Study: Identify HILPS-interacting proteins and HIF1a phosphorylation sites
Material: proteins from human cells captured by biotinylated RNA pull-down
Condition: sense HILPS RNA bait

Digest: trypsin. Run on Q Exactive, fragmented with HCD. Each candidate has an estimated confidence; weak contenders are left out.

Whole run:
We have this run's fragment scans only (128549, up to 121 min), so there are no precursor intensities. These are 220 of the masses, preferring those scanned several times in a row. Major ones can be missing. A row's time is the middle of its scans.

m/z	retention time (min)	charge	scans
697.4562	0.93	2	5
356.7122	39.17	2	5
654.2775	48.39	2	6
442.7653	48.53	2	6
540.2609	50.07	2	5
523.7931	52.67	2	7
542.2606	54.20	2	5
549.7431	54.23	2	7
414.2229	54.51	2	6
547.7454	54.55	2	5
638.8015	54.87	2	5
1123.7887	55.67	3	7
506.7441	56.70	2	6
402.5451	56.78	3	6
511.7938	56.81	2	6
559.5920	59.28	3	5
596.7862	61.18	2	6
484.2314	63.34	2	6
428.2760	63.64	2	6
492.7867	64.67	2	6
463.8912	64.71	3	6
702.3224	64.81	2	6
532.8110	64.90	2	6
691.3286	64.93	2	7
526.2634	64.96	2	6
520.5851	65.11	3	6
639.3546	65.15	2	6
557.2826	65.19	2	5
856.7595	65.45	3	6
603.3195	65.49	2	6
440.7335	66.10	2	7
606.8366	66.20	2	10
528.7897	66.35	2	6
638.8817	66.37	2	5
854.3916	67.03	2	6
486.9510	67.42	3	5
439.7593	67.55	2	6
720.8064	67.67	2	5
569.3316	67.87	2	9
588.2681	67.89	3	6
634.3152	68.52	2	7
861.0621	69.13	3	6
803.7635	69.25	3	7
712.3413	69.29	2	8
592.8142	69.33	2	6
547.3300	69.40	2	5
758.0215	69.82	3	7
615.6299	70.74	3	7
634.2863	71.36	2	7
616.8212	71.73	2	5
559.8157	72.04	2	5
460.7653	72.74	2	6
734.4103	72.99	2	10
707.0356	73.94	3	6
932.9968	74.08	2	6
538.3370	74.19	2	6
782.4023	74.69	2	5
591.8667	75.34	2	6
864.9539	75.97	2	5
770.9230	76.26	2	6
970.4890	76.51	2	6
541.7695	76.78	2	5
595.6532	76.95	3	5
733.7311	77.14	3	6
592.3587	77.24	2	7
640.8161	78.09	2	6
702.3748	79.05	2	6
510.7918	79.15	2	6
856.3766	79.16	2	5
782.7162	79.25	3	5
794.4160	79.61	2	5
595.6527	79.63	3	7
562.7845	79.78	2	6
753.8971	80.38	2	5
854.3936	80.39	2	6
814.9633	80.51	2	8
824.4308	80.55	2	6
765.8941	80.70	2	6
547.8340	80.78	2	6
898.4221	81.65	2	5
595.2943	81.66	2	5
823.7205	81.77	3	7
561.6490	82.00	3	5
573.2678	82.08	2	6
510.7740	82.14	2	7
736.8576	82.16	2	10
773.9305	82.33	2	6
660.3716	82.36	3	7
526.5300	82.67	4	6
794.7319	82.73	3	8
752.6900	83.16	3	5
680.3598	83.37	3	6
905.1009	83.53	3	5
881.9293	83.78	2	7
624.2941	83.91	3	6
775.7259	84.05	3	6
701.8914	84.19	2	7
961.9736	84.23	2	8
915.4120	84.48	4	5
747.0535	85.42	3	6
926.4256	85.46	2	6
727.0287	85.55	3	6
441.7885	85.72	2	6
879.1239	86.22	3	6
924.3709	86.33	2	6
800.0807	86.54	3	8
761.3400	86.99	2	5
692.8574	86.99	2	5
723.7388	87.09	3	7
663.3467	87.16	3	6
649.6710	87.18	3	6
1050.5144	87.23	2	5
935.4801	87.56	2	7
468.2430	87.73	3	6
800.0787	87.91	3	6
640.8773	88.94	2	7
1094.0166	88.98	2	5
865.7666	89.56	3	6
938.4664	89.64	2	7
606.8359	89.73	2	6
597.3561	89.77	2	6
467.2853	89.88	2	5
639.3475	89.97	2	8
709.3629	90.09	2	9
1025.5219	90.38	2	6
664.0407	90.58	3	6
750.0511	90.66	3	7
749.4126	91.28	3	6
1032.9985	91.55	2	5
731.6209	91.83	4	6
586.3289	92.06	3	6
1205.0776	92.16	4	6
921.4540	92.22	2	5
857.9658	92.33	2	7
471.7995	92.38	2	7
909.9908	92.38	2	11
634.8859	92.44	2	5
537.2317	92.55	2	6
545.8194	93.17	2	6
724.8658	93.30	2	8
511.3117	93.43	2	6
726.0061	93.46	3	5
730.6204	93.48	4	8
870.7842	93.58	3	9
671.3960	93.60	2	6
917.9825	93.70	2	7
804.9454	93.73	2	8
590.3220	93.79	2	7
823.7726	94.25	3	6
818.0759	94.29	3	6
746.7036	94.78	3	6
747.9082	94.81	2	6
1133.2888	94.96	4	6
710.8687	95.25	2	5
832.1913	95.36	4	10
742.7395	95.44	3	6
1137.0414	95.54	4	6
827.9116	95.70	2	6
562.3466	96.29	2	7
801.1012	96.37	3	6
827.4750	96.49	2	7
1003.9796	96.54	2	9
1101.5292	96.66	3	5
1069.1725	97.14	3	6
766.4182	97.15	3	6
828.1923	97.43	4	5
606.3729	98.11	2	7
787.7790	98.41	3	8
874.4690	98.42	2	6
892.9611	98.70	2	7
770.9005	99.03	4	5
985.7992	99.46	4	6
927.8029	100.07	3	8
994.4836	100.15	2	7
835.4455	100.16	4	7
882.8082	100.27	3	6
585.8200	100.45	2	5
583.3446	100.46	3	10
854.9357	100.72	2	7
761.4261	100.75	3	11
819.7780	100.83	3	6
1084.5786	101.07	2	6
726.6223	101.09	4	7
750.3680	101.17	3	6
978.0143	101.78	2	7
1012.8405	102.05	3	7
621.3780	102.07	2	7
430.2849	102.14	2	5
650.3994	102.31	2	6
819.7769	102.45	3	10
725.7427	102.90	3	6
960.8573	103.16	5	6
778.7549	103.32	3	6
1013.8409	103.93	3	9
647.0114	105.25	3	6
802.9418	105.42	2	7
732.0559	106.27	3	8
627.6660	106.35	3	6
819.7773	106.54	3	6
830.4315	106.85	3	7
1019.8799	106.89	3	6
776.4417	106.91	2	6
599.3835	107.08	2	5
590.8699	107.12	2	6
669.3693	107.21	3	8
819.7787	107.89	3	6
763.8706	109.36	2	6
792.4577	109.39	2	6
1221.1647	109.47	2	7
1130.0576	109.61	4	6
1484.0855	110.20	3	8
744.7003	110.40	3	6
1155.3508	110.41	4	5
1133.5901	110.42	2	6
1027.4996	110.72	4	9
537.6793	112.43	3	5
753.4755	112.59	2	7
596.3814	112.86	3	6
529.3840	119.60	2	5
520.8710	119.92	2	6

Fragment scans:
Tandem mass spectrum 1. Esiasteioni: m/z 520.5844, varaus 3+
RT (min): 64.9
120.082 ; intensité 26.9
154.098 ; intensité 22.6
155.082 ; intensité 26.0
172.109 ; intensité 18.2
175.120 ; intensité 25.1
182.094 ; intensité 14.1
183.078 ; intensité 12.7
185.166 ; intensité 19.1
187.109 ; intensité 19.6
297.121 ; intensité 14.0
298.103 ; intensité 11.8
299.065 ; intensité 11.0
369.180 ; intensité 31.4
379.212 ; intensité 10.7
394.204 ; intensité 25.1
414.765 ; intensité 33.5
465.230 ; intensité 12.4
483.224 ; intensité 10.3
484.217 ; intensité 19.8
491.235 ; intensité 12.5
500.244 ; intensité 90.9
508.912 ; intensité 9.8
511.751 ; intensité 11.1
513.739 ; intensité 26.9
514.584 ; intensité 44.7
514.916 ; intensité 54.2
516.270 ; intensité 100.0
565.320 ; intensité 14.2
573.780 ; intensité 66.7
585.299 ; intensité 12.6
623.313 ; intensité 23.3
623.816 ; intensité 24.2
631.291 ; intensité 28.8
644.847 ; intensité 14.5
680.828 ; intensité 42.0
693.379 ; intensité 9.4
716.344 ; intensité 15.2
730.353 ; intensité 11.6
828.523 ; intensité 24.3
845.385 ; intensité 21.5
Annotation: 175.120 = y1 | 379.212 = y3 | 516.270 = y4 | 394.204 = y6++ | 500.244 = y8++ | 573.780 = y9++ | 623.313 = y10++ | 680.828 = y11++ | 716.344 = y12++ | 465.230 = b8++ | 491.235 = y8-H2O++ | 182.094 = b2-H2O | 183.078 = b2-NH3 | 297.121 = b3-H2O | 298.103 = b3-NH3 | 513.739 = b9-H2O++ | 172.109 = a2 | 514.584 = parent-H2O+++ | 514.916 = parent-NH3+++ | 484.217 = internal PDRD | 120.082 = imm F | 623.816 = y10++ iso1
Suggested sequence: QADVFPDRDHFGR
Estimated confidence: 99%

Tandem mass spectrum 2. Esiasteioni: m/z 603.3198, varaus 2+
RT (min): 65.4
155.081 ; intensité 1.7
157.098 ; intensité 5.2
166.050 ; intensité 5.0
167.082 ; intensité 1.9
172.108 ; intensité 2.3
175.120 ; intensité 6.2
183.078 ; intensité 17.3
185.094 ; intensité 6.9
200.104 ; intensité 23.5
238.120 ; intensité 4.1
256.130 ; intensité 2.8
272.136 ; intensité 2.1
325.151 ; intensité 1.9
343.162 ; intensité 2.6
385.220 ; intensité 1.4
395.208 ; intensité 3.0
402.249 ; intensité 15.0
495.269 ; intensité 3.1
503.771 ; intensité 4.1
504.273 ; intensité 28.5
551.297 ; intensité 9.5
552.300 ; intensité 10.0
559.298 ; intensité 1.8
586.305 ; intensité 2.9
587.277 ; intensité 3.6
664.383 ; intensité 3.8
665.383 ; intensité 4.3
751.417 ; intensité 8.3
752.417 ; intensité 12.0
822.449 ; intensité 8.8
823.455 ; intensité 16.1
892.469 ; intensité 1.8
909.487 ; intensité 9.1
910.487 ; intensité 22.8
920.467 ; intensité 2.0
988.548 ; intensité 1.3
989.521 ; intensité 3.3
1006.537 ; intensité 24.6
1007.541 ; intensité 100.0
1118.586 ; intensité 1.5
Annotation: 175.120 = y1 | 395.208 = y3 | 551.297 = y5 | 664.383 = y6 | 751.417 = y7 | 822.449 = y8 | 909.487 = y9 | 1006.537 = y10 | 503.771 = y10++ | 200.104 = b2 | 989.521 = y10-NH3 | 183.078 = b2-NH3 | 172.108 = a2 | 238.120 = internal PSA-H2O | 256.130 = internal PSA | 343.162 = internal PSAS
Suggested sequence: AQPSASLGVGYR
Estimated confidence: 99%

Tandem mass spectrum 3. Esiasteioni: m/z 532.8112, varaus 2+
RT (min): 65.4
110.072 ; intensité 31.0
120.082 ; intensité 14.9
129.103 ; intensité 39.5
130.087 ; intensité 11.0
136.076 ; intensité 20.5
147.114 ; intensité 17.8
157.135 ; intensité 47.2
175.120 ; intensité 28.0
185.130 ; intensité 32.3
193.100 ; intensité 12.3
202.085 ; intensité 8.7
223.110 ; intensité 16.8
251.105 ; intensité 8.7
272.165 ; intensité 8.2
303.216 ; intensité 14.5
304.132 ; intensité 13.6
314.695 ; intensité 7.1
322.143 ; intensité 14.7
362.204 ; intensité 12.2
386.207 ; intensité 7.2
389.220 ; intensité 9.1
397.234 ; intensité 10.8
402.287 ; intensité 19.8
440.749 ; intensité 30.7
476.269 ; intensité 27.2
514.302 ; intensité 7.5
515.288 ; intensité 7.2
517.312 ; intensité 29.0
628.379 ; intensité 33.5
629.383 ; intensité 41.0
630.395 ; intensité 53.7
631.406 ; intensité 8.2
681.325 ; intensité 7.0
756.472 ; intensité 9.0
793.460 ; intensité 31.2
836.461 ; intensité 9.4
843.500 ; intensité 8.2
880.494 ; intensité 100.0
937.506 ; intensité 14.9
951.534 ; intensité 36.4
Annotation: 175.120 = y1 | 402.287 = y3 | 517.312 = y4 | 630.395 = y5 | 793.460 = y6 | 397.234 = y6++ | 880.494 = y7 | 440.749 = y7++ | 951.534 = y8 | 476.269 = y8++ | 185.130 = b2 | 272.165 = b3 | 157.135 = a2 | 223.110 = internal SY-CO | 251.105 = internal SY | 304.132 = internal ASY-H2O | 322.143 = internal ASY | 136.076 = imm Y
Suggested sequence: LASYLDKVR
Estimated confidence: 99%

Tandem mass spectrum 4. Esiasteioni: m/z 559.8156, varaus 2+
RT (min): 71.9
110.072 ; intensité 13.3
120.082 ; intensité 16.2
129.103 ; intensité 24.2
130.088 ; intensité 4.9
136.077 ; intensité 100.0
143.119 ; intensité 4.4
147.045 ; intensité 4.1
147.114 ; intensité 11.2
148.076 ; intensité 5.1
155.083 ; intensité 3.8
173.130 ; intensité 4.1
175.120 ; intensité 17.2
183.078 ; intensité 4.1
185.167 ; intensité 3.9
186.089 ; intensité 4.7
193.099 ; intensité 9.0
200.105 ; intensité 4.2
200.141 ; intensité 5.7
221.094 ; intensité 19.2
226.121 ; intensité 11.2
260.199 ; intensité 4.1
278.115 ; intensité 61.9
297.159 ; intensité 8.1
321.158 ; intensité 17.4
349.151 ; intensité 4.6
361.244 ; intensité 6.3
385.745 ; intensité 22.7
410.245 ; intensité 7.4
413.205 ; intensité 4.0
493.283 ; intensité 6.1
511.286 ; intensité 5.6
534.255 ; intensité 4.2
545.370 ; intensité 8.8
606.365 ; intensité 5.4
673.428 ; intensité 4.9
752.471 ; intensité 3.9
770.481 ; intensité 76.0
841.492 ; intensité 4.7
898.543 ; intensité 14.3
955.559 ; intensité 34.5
Annotation: 147.114 = y1 | 260.199 = y2 | 361.244 = y3 | 545.370 = y5 | 673.428 = y6 | 770.481 = y7 | 385.745 = y7++ | 898.543 = y9 | 955.559 = y10 | 221.094 = b2 | 278.115 = b3 | 349.151 = b4 | 129.103 = y1-H2O | 130.088 = y1-NH3 | 752.471 = y7-H2O | 193.099 = a2 | 321.158 = a4 | 186.089 = internal GGA | 200.105 = internal QA | 226.121 = internal PQ | 297.159 = internal APQ | 410.245 = internal PQAL | 136.077 = imm Y
Suggested sequence: YGGAPQALTLK
Estimated confidence: 99%

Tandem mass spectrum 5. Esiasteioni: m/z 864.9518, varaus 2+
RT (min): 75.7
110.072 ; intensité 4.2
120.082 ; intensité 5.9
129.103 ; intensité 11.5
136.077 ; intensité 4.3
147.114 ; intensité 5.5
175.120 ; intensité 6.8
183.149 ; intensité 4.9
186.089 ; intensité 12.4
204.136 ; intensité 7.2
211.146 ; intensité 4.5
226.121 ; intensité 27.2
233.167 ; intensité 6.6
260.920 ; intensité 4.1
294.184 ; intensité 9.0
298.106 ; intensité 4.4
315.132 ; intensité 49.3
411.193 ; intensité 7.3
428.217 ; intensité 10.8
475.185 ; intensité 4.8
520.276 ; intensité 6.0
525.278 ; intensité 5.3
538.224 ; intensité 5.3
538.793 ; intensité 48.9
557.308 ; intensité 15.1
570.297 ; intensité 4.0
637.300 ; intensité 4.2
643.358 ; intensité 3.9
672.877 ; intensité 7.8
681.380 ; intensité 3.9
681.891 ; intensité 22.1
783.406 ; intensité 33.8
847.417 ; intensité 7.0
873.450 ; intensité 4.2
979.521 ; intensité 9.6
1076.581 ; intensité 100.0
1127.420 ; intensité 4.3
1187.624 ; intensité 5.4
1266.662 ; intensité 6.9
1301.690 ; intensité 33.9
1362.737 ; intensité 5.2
Annotation: 147.114 = y1 | 204.136 = y2 | 557.308 = y6 | 783.406 = y8 | 979.521 = y10 | 1076.581 = y11 | 538.793 = y11++ | 1301.690 = y13 | 186.089 = b2 | 315.132 = b3 | 428.217 = b4 | 129.103 = y1-H2O | 1187.624 = y12-NH3 | 298.106 = b3-NH3 | 411.193 = b4-NH3 | 183.149 = internal LP-CO | 211.146 = internal LP | 226.121 = internal PQ | 294.184 = internal PPV | 520.276 = internal PPVPE
Suggested sequence: ANELPQPPVPEPANAGK
Estimated confidence: 99%

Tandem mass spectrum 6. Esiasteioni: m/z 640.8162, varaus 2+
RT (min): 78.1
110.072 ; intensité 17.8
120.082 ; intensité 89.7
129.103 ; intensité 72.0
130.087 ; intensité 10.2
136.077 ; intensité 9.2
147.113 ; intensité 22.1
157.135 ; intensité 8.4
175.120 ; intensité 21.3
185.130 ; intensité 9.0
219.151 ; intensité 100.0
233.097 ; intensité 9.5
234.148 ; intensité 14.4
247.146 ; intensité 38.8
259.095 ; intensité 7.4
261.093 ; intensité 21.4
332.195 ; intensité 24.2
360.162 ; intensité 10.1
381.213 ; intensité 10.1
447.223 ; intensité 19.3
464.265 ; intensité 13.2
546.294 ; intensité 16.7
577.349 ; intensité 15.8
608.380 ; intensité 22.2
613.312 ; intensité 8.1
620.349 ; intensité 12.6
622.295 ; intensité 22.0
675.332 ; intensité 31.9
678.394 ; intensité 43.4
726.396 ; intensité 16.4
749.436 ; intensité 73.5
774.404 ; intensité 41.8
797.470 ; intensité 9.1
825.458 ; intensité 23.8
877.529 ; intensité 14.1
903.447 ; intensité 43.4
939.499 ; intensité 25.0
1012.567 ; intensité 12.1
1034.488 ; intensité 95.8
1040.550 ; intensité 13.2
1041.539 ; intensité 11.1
Annotation: 147.113 = y1 | 332.195 = y3 | 447.223 = y4 | 546.294 = y5 | 675.332 = y6 | 774.404 = y7 | 903.447 = y8 | 1034.488 = y9 | 247.146 = b2 | 129.103 = y1-H2O | 130.087 = y1-NH3 | 219.151 = a2 | 233.097 = internal ME-CO | 261.093 = internal ME | 360.162 = internal VME | 120.082 = imm F
Suggested sequence: FVMEVEVDGQK
Estimated confidence: 99%

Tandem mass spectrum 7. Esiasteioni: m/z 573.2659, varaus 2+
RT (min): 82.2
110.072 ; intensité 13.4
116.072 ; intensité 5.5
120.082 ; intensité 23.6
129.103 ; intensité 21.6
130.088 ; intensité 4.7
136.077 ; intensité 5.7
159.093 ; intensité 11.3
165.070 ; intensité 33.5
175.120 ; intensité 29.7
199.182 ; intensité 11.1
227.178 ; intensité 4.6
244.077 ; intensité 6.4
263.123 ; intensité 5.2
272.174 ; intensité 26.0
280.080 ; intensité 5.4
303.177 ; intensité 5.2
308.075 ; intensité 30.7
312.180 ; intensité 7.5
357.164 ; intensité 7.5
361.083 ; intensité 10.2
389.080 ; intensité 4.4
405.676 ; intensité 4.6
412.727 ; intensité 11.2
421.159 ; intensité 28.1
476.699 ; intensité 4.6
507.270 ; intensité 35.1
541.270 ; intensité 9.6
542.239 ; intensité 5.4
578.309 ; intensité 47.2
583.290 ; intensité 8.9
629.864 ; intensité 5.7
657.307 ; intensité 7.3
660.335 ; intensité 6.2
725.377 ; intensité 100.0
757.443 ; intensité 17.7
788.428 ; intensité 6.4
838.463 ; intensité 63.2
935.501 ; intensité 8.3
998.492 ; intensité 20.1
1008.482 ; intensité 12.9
Annotation: 175.120 = y1 | 303.177 = y2 | 507.270 = y4 | 578.309 = y5 | 725.377 = y6 | 838.463 = y7 | 998.492 = y8 | 308.075 = b2 | 421.159 = b3 | 244.077 = b2-CH4SO | 280.080 = a2 | 541.270 = parent-CH4SO++ | 120.082 = imm F
Suggested sequence: M[Oxidation]C[Carbamidomethyl]LFAGFQR
Estimated confidence: 99%

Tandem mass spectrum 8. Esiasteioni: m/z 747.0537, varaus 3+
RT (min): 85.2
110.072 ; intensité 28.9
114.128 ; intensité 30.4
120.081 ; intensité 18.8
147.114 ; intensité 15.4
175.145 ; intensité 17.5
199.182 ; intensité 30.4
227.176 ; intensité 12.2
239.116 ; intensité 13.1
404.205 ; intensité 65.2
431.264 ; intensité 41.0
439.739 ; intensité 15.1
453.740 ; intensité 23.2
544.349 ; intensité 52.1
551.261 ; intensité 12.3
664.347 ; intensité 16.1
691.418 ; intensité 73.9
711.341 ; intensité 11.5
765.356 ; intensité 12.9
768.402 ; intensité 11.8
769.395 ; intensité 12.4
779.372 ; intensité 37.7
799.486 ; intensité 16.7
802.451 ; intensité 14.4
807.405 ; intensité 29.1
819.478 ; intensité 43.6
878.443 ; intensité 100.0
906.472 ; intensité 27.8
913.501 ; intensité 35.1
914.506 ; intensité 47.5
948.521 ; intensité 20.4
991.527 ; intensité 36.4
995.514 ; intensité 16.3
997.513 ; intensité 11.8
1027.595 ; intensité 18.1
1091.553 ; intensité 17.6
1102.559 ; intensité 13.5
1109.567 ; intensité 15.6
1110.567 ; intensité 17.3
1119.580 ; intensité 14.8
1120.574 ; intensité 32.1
Annotation: 147.114 = y1 | 1091.553 = y10 | 551.261 = b5 | 664.347 = b6 | 807.405 = b7 | 404.205 = b7++ | 906.472 = b8 | 453.740 = b8++ | 110.072 = imm H | 120.081 = imm F
Suggested sequence: LGEHNIE[Methyl]VLEGNEQFINAAK
Estimated confidence: 40%

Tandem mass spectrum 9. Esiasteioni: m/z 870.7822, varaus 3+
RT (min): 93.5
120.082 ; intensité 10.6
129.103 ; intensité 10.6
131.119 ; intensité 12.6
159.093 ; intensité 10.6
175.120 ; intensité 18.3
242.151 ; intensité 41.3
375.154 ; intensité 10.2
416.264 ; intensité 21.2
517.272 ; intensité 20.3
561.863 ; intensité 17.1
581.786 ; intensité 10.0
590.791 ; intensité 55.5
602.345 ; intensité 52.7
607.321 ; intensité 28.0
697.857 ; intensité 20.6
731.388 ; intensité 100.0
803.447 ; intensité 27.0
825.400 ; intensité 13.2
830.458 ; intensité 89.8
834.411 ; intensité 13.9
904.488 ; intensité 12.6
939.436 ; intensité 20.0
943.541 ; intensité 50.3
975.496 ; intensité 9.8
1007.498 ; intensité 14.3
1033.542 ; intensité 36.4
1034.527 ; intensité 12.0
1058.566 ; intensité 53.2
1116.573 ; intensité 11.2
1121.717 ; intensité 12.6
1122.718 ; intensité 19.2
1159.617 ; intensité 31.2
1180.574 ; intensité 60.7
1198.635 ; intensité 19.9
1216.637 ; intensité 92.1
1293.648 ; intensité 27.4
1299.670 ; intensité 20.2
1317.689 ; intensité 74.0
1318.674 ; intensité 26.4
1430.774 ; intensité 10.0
Annotation: 175.120 = y1 | 416.264 = y3 | 602.345 = y4 | 731.388 = y5 | 830.458 = y6 | 943.541 = y7 | 1058.566 = y8 | 1159.617 = y9 | 1216.637 = y10 | 1317.689 = y11 | 1430.774 = y12 | 242.151 = b2 | 607.321 = b5 | 803.447 = b7 | 904.488 = b8 | 1033.542 = b9 | 517.272 = b9++ | 1180.574 = b10 | 590.791 = b10++ | 1293.648 = b11 | 697.857 = b12++ | 834.411 = b15++ | 1198.635 = y10-H2O | 1299.670 = y11-H2O | 1116.573 = b10-CH4SO | 581.786 = b10-H2O++ | 825.400 = b15-H2O++ | 375.154 = internal TGTD | 159.093 = imm W
Suggested sequence: LQVEHPVTEM[Oxidation]ITGTDLVEWQLR
Estimated confidence: 99%

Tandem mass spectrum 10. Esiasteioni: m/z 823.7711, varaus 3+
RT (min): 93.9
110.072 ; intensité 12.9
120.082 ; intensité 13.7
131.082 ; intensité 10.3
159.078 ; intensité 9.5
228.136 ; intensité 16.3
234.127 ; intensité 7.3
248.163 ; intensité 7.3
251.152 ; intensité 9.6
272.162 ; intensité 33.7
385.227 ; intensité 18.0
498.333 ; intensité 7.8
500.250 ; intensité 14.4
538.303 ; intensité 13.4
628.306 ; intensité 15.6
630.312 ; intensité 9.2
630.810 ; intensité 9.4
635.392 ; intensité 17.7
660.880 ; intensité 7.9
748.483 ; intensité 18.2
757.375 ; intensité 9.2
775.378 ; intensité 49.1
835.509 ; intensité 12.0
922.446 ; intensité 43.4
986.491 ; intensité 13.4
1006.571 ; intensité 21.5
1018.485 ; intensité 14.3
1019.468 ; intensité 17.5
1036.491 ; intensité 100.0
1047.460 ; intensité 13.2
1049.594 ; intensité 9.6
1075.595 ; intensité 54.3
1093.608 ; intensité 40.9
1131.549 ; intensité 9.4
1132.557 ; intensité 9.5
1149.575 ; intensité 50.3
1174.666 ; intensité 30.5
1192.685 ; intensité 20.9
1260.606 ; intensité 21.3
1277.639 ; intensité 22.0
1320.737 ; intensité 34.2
Annotation: 248.163 = y2 | 385.227 = y3 | 500.250 = y4 | 628.306 = y5 | 775.378 = y6 | 922.446 = y7 | 1036.491 = y8 | 1149.575 = y9 | 1277.639 = y10 | 986.491 = y17++ | 159.078 = b2 | 272.162 = b3 | 498.333 = b5 | 635.392 = b6 | 748.483 = b7 | 835.509 = b8 | 1006.571 = b10 | 1093.608 = b11 | 1192.685 = b12 | 1320.737 = b13 | 660.880 = b13++ | 757.375 = y6-H2O | 1018.485 = y8-H2O | 1019.468 = y8-NH3 | 1132.557 = y9-NH3 | 1260.606 = y10-NH3 | 630.312 = y10-H2O++ | 630.810 = y10-NH3++ | 1075.595 = b11-H2O | 538.303 = b11-H2O++ | 1174.666 = b12-H2O | 131.082 = a2 | 228.136 = internal VQ | 251.152 = internal LH | 110.072 = imm H | 120.082 = imm F
Suggested sequence: SAIILHLSNGSVQINFFQDHTK
Estimated confidence: 99%

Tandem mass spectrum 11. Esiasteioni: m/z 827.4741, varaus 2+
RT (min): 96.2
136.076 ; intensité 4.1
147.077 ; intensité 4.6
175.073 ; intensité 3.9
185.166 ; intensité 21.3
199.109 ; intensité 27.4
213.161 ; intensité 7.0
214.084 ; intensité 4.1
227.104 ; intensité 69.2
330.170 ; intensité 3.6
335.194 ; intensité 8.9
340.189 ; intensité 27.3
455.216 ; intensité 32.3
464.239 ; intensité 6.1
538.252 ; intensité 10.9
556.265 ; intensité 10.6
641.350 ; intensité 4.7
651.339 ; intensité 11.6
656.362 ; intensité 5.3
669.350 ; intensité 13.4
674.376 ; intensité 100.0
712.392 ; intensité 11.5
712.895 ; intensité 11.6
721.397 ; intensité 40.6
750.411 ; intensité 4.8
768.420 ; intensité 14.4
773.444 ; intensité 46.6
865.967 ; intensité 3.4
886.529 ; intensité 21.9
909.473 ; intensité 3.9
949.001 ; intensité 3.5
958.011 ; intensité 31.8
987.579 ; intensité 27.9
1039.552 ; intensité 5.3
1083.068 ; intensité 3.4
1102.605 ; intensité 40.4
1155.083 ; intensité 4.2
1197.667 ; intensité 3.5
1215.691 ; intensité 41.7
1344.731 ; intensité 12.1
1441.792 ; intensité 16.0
Annotation: 335.194 = y3 | 464.239 = y4 | 674.376 = y6 | 773.444 = y7 | 886.529 = y8 | 987.579 = y9 | 1102.605 = y10 | 1215.691 = y11 | 1344.731 = y12 | 1441.792 = y13 | 721.397 = y13++ | 213.161 = b2 | 768.420 = b7 | 656.362 = y6-H2O | 712.392 = y13-H2O++ | 750.411 = b7-H2O | 185.166 = a2 | 199.109 = internal PE-CO | 227.104 = internal PE | 330.170 = internal LDT | 340.189 = internal PEL | 455.216 = internal PELD | 556.265 = internal PELDT | 669.350 = internal PELDTI | 712.895 = y13-H2O++ iso1
Suggested sequence: LVPELDTIVPLESTK
Estimated confidence: 99%

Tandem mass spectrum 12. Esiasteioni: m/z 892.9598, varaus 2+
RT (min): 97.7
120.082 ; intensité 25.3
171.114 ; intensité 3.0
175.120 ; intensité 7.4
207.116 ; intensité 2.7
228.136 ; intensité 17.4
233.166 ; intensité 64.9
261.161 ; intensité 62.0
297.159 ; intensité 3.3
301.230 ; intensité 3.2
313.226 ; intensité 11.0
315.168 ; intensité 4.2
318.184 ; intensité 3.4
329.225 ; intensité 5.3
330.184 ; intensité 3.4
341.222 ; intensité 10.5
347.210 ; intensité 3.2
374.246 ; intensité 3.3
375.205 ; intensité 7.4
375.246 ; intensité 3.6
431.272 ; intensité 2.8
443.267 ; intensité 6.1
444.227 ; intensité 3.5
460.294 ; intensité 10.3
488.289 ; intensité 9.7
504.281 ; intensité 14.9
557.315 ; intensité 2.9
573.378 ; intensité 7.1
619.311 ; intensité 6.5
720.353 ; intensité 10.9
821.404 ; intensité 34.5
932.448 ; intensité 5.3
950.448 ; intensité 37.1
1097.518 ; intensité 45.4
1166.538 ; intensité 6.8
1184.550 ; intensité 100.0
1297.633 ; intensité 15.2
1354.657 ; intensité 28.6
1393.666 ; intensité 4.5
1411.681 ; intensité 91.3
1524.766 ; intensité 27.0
Annotation: 175.120 = y1 | 504.281 = y4 | 619.311 = y5 | 720.353 = y6 | 821.404 = y7 | 950.448 = y8 | 1097.518 = y9 | 1184.550 = y10 | 1297.633 = y11 | 1354.657 = y12 | 1411.681 = y13 | 1524.766 = y14 | 261.161 = b2 | 374.246 = b3 | 431.272 = b4 | 488.289 = b5 | 1166.538 = y10-H2O | 1393.666 = y13-H2O | 233.166 = a2 | 460.294 = a5 | 171.114 = internal IG | 228.136 = internal IGG | 315.168 = internal GGLS | 318.184 = internal FIG | 341.222 = internal IGGL | 375.205 = internal FIGG | 120.082 = imm F
Suggested sequence: LFIGGLSFETTDESLR
Estimated confidence: 99%

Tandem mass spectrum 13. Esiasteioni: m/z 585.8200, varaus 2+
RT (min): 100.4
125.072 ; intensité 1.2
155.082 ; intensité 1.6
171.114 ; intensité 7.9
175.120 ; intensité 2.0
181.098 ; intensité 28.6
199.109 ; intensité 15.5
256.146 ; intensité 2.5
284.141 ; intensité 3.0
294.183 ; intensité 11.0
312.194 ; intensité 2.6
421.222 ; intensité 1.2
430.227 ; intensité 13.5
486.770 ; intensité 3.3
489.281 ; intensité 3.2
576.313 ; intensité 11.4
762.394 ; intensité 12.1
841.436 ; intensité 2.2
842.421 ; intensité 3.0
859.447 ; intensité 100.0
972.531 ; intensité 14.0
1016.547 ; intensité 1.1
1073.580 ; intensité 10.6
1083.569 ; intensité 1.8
Annotation: 175.120 = y1 | 489.281 = y5 | 576.313 = y6 | 762.394 = y7 | 859.447 = y8 | 430.227 = y8++ | 972.531 = y9 | 486.770 = y9++ | 1073.580 = y10 | 199.109 = b2 | 312.194 = b3 | 841.436 = y8-H2O | 842.421 = y8-NH3 | 421.222 = y8-H2O++ | 181.098 = b2-H2O | 294.183 = b3-H2O | 171.114 = a2 | 256.146 = internal PW-CO | 284.141 = internal PW
Suggested sequence: PTLPWSGSGLR
Estimated confidence: 99%

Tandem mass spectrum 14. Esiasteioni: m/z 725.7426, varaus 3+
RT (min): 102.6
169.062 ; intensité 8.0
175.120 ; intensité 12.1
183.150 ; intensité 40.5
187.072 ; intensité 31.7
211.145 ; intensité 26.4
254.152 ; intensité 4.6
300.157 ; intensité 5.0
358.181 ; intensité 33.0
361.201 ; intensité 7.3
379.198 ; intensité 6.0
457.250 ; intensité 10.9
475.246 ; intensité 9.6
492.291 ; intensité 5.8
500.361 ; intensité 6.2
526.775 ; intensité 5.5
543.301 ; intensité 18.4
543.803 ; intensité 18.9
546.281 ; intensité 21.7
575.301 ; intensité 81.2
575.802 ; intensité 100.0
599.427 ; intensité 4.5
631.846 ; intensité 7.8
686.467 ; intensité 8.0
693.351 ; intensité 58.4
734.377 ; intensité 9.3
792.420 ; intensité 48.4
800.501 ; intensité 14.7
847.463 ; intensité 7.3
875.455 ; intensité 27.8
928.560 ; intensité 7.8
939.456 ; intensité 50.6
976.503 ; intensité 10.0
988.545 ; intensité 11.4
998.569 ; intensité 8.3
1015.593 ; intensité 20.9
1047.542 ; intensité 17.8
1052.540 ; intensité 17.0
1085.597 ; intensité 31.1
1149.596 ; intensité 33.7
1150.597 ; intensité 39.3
Annotation: 175.120 = y1 | 500.361 = y4 | 599.427 = y5 | 686.467 = y6 | 800.501 = y7 | 928.560 = y8 | 1015.593 = y9 | 734.377 = b6 | 847.463 = b7 | 976.503 = b8 | 1047.542 = b9 | 998.569 = y9-NH3
Suggested sequence: KFESEILEAISQNSVVIIR
Estimated confidence: 90%
Probable second peptide in the scan: EGLPLM[Oxidation]VFANWR (2+, m/z 724.87): 187.072 = b2 | 300.157 = b3 | 361.201 = y2 | 475.246 = y3 | 546.281 = y4 | 693.351 = y5 | 792.420 = y6 | 939.456 = y7 | 1052.540 = y8 | 1149.596 = y9

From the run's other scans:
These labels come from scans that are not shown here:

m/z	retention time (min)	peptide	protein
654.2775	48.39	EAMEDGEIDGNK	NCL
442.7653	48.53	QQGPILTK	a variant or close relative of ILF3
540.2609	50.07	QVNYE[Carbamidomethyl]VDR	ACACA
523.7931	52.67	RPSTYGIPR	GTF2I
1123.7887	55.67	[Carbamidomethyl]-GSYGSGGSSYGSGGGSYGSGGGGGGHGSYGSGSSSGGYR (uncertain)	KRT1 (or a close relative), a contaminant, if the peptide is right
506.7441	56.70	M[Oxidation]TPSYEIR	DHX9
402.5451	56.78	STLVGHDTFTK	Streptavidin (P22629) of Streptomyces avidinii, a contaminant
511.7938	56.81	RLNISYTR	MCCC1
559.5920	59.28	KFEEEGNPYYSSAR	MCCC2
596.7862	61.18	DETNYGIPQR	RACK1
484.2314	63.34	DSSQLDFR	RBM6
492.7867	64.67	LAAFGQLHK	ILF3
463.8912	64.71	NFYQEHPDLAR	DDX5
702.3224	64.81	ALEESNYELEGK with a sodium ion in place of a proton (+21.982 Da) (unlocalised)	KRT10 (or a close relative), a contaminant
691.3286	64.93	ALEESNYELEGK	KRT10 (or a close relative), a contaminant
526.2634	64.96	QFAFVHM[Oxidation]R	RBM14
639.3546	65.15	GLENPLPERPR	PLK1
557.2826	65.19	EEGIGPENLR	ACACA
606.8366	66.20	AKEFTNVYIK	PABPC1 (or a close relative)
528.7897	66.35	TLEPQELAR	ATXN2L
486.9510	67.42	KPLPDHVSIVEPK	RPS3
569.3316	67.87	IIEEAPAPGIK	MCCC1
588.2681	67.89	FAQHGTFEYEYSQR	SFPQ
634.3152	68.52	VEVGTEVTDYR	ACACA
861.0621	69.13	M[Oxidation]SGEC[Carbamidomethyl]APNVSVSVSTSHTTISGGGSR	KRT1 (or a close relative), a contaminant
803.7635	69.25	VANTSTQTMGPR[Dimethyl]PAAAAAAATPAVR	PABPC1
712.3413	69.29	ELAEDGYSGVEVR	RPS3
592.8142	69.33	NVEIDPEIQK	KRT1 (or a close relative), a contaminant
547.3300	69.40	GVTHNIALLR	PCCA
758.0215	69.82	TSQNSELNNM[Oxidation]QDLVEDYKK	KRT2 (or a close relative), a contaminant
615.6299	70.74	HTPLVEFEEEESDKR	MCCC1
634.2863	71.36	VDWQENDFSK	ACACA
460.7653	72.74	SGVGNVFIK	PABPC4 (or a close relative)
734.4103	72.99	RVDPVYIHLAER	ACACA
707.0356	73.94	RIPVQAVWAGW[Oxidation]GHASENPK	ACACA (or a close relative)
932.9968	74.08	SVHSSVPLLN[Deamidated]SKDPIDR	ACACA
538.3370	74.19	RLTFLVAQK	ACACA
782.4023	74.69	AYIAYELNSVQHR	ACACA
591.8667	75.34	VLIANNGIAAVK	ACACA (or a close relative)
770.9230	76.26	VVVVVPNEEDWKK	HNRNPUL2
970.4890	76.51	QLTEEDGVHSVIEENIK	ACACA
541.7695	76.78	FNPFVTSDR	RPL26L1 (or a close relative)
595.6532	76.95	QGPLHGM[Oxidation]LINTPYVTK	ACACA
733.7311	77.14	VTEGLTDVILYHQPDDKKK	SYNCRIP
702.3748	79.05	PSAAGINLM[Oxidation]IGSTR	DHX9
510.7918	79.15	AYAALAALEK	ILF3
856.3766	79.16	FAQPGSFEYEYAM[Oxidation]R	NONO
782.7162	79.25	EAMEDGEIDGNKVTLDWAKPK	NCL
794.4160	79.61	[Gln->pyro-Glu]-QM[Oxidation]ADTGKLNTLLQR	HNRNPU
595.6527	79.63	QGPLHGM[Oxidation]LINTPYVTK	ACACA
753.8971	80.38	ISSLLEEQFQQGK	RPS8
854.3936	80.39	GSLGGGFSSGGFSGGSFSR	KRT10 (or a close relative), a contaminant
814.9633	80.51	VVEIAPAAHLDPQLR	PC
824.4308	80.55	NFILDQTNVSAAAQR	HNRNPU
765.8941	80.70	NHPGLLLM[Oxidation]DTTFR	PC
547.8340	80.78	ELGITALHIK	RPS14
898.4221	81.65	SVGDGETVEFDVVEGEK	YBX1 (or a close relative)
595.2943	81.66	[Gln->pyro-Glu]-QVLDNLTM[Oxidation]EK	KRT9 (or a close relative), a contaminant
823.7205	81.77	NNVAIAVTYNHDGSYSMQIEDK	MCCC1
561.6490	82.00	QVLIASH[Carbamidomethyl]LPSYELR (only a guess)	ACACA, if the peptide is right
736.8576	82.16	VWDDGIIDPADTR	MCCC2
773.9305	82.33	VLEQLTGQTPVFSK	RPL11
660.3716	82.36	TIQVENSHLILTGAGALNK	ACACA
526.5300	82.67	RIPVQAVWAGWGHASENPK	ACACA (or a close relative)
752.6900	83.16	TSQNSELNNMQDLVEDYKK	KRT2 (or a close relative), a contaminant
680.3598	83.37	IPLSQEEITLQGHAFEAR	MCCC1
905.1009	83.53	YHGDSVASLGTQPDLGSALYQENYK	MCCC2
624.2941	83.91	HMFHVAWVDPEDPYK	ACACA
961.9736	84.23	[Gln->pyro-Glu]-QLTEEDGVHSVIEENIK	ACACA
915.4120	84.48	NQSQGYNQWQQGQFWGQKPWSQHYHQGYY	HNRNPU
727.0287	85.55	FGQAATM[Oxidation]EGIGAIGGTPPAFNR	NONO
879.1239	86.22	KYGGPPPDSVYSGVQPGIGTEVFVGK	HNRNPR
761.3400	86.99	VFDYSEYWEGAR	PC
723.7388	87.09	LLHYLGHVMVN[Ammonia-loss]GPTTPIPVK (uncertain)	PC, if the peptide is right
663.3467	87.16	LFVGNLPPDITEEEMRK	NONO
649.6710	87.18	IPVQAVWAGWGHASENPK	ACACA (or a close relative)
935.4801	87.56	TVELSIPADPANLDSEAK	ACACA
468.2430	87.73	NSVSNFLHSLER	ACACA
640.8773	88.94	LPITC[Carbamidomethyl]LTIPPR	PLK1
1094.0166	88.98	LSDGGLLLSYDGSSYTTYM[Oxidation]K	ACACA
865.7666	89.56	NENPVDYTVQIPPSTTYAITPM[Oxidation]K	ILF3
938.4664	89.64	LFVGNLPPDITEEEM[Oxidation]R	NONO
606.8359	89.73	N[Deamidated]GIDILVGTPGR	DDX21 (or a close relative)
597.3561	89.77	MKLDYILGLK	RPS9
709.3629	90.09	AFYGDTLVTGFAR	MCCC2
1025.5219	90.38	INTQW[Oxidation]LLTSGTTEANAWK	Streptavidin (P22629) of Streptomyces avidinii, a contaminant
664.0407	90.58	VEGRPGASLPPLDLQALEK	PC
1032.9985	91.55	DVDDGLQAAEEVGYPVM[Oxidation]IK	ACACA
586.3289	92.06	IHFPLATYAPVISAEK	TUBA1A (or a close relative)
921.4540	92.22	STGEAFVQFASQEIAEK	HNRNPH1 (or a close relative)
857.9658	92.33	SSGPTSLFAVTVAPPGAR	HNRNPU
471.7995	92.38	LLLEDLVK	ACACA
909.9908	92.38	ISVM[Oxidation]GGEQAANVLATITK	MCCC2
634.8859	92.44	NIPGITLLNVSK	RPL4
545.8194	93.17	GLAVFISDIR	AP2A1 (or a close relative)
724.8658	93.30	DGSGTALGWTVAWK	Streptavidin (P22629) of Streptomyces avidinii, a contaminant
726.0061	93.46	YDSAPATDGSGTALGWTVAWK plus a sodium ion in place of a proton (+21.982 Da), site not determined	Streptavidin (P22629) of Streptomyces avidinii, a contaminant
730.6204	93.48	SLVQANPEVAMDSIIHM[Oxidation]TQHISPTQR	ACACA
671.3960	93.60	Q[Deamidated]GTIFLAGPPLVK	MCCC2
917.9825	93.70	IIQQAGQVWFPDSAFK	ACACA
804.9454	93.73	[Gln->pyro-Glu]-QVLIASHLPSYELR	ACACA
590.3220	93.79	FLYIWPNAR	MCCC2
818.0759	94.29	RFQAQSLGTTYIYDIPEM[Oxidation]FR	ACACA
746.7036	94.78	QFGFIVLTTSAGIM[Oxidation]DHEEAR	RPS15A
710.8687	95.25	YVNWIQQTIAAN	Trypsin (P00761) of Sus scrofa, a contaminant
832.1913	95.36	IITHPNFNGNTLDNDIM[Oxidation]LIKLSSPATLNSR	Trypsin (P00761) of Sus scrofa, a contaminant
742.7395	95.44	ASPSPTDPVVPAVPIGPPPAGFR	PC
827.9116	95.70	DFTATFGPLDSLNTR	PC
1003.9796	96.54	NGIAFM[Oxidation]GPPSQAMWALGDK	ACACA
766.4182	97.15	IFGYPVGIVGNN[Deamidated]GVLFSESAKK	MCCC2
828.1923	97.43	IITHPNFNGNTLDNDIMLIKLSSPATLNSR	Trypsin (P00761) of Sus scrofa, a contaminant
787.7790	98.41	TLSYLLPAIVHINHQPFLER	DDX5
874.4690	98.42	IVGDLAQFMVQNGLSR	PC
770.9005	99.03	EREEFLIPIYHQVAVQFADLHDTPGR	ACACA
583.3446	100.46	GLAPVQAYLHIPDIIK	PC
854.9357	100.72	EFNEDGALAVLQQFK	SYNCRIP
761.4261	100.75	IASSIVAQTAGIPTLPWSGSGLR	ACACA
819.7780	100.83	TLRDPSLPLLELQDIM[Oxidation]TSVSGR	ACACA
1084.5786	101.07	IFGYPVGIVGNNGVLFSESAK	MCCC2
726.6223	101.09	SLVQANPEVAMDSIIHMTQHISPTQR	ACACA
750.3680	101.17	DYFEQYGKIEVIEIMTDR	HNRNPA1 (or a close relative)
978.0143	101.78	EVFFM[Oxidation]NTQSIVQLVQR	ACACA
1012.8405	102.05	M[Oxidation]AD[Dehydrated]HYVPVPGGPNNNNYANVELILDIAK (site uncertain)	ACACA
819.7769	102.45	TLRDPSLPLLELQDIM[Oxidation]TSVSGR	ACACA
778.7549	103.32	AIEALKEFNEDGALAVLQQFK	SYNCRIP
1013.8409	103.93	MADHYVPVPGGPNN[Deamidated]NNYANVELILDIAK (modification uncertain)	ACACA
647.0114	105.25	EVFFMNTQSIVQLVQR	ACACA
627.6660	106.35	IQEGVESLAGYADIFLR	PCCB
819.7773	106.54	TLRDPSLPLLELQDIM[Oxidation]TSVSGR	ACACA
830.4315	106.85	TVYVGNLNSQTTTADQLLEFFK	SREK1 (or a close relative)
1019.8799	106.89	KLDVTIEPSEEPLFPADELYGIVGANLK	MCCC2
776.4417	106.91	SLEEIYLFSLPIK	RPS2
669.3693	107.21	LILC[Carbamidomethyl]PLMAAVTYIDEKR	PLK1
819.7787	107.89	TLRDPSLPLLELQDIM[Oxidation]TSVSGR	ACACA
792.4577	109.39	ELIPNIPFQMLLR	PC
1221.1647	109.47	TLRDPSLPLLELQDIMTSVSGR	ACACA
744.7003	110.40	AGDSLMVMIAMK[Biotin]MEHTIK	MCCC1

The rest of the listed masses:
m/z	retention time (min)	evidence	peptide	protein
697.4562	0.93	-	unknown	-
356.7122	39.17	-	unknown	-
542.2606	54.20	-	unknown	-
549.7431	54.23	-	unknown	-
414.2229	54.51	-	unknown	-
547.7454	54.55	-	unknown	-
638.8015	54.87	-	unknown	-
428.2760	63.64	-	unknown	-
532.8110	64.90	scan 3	LASYLDKVR	KRT10 (or a close relative), a contaminant
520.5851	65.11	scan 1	QADVFPDRDHFGR	MCCC2
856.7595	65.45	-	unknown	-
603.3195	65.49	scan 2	AQPSASLGVGYR	RBM14
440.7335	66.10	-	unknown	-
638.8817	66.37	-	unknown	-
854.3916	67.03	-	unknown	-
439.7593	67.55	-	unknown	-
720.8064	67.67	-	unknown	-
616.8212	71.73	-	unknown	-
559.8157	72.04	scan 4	YGGAPQALTLK	AP2A1
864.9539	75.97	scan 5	ANELPQPPVPEPANAGK	GTF2I
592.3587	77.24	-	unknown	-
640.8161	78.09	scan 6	FVMEVEVDGQK	ILF3 (or a close relative)
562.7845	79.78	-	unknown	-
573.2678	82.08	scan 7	M[Oxidation]C[Carbamidomethyl]LFAGFQR	HNRNPU
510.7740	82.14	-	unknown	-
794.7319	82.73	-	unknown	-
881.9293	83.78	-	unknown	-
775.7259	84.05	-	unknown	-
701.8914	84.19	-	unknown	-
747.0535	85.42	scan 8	LGEHNIE[Methyl]VLEGNEQFINAAK (only a guess)	PRSS1 (or a close relative), if the peptide is right
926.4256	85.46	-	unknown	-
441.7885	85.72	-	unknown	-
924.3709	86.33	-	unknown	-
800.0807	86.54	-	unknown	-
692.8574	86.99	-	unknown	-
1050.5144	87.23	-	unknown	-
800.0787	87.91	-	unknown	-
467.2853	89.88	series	probably an ethoxylated polymer, in a series with steps of C2H4O	-
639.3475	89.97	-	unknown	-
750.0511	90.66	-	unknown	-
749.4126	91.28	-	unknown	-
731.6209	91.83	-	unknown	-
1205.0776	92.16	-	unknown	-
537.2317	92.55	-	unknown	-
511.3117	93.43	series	probably an ethoxylated polymer, in a series with steps of C2H4O	-
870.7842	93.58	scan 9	LQVEHPVTEM[Oxidation]ITGTDLVEWQLR	MCCC1
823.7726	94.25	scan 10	SAIILHLSNGSVQINFFQDHTK	PLK1
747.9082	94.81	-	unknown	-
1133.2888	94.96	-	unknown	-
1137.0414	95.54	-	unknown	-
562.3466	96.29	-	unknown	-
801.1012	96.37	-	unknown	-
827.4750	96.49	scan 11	LVPELDTIVPLESTK	PCCB
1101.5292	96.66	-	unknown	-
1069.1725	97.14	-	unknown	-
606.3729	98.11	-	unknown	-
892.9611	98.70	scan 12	LFIGGLSFETTDESLR	HNRNPA1 (or a close relative)
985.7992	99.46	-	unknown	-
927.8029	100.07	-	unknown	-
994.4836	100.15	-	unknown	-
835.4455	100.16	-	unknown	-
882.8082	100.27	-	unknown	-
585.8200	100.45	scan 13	PTLPWSGSGLR	ACACA
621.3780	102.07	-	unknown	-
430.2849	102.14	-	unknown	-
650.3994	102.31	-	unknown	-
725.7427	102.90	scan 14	KFESEILEAISQNSVVIIR	DHX9
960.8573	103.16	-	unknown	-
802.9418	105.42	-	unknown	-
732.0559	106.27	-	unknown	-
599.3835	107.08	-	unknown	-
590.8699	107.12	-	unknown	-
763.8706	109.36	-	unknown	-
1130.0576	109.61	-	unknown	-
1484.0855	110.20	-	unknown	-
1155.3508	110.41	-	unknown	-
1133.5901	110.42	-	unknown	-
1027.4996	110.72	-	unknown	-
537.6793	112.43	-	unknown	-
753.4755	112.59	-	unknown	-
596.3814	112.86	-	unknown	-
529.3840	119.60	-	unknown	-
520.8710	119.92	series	probably an ethoxylated polymer, in a series with steps of C2H4O	-

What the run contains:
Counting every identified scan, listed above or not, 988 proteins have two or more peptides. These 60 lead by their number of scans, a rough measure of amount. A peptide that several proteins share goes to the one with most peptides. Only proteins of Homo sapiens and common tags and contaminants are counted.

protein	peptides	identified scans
Acetyl-CoA carboxylase 1 (ACACA, Q13085)	413	1909
Pyruvate carboxylase, mitochondrial (PC, P11498)	149	590
Methylcrotonoyl-CoA carboxylase beta chain, mitochondrial (MCCC2, Q9HCC0)	78	321
Keratin, type II cytoskeletal 1 (KRT1, P04264), a common contaminant	79	317
Trypsin (P00761, Sus scrofa), a common contaminant	36	303
ATP-dependent RNA helicase A (DHX9, Q08211)	95	293
Methylcrotonoyl-CoA carboxylase subunit alpha, mitochondrial (MCCC1, Q96RQ3)	64	279
Heterogeneous nuclear ribonucleoprotein U (HNRNPU, Q00839)	72	232
Keratin, type I cytoskeletal 10 (KRT10, P13645), a common contaminant	64	220
Streptavidin (P22629, Streptomyces avidinii), a common contaminant	28	184
Keratin, type I cytoskeletal 9 (KRT9, P35527), a common contaminant	51	180
Splicing factor, proline- and glutamine-rich (SFPQ, P23246)	57	178
Keratin, type II cytoskeletal 2 epidermal (KRT2, P35908), a common contaminant	64	174
Non-POU domain-containing octamer-binding protein (NONO, Q15233)	43	160
Propionyl-CoA carboxylase alpha chain, mitochondrial (PCCA, P05165)	60	156
Serine/threonine-protein kinase PLK1 (PLK1, P53350)	59	146
Interleukin enhancer-binding factor 3 (ILF3, Q12906)	60	135
Acetyl-CoA carboxylase 2 (ACACB, O00763)	82	125
General transcription factor 3C polypeptide 1 (GTF3C1, Q12789)	77	113
Heterogeneous nuclear ribonucleoprotein Q (SYNCRIP, O60506)	41	113
Propionyl-CoA carboxylase beta chain, mitochondrial (PCCB, P05166)	37	105
Nucleolin (NCL, P19338)	47	102
Heterogeneous nuclear ribonucleoprotein A1 (HNRNPA1, P09651)	41	98
General transcription factor II-I (GTF2I, P78347)	47	97
Leucine-rich PPR motif-containing protein, mitochondrial (LRPPRC, P42704)	60	87
Polyadenylate-binding protein 1 (PABPC1, P11940)	36	84
Nucleolar RNA helicase 2 (DDX21, Q9NR30)	43	75
ATP-dependent RNA helicase DDX3X (DDX3X, O00571)	42	72
Pre-mRNA-processing-splicing factor 8 (PRPF8, Q6P2Q9)	61	71
ATP-dependent RNA helicase DHX30 (DHX30, Q7L2E3)	51	67
Probable ATP-dependent RNA helicase DDX5 (DDX5, P17844)	35	67
Interleukin enhancer-binding factor 2 (ILF2, Q12905)	31	66
RNA-binding protein 14 (RBM14, Q96PK6)	31	65
Heterogeneous nuclear ribonucleoproteins A2/B1 (HNRNPA2B1, P22626)	24	65
U5 small nuclear ribonucleoprotein 200 kDa helicase (SNRNP200, O75643)	54	62
Heterogeneous nuclear ribonucleoprotein M (HNRNPM, P52272)	35	62
Keratin, type II cytoskeletal 5 (KRT5, P13647), a common contaminant	36	60
Desmoplakin (DSP, P15924)	51	59
Vigilin (HDLBP, Q00341)	41	58
Keratin, type I cytoskeletal 14 (KRT14, P02533), a common contaminant	32	56
Heterogeneous nuclear ribonucleoprotein R (HNRNPR, O43390)	29	55
DNA-dependent protein kinase catalytic subunit (PRKDC, P78527)	48	52
Heterogeneous nuclear ribonucleoprotein H (HNRNPH1, P31943)	17	52
Small ribosomal subunit protein eS4, X isoform (RPS4X, P62701)	23	51
Protein PRRC2A (PRRC2A, P48634)	40	49
ATP-dependent DNA/RNA helicase DHX36 (DHX36, Q9H2U1)	37	47
Helicase MOV-10 (MOV10, Q9HCE1)	34	47
Regulator of nonsense transcripts 1 (UPF1, Q92900)	34	47
ATP-dependent RNA helicase DDX1 (DDX1, Q92499)	35	46
Constitutive coactivator of PPAR-gamma-like protein 1 (FAM120A, Q9NZB2)	28	46
Small ribosomal subunit protein uS4 (RPS9, P46781)	26	46
Tubulin beta chain (TUBB, P07437)	19	46
Small ribosomal subunit protein uS3 (RPS3, P23396)	20	45
Ras GTPase-activating protein-binding protein 1 (G3BP1, Q13283)	18	45
Endoplasmic reticulum chaperone BiP (HSPA5, P11021)	33	44
Heterogeneous nuclear ribonucleoprotein A3 (HNRNPA3, P51991)	21	44
C-Jun-amino-terminal kinase-interacting protein 4 (SPAG9, O60271)	37	43
General transcription factor 3C polypeptide 3 (GTF3C3, Q9Y5Q9)	31	43
Heterogeneous nuclear ribonucleoprotein U-like protein 2 (HNRNPUL2, Q1KMD3)	30	43
General transcription factor 3C polypeptide 4 (GTF3C4, Q9UKN8)	29	43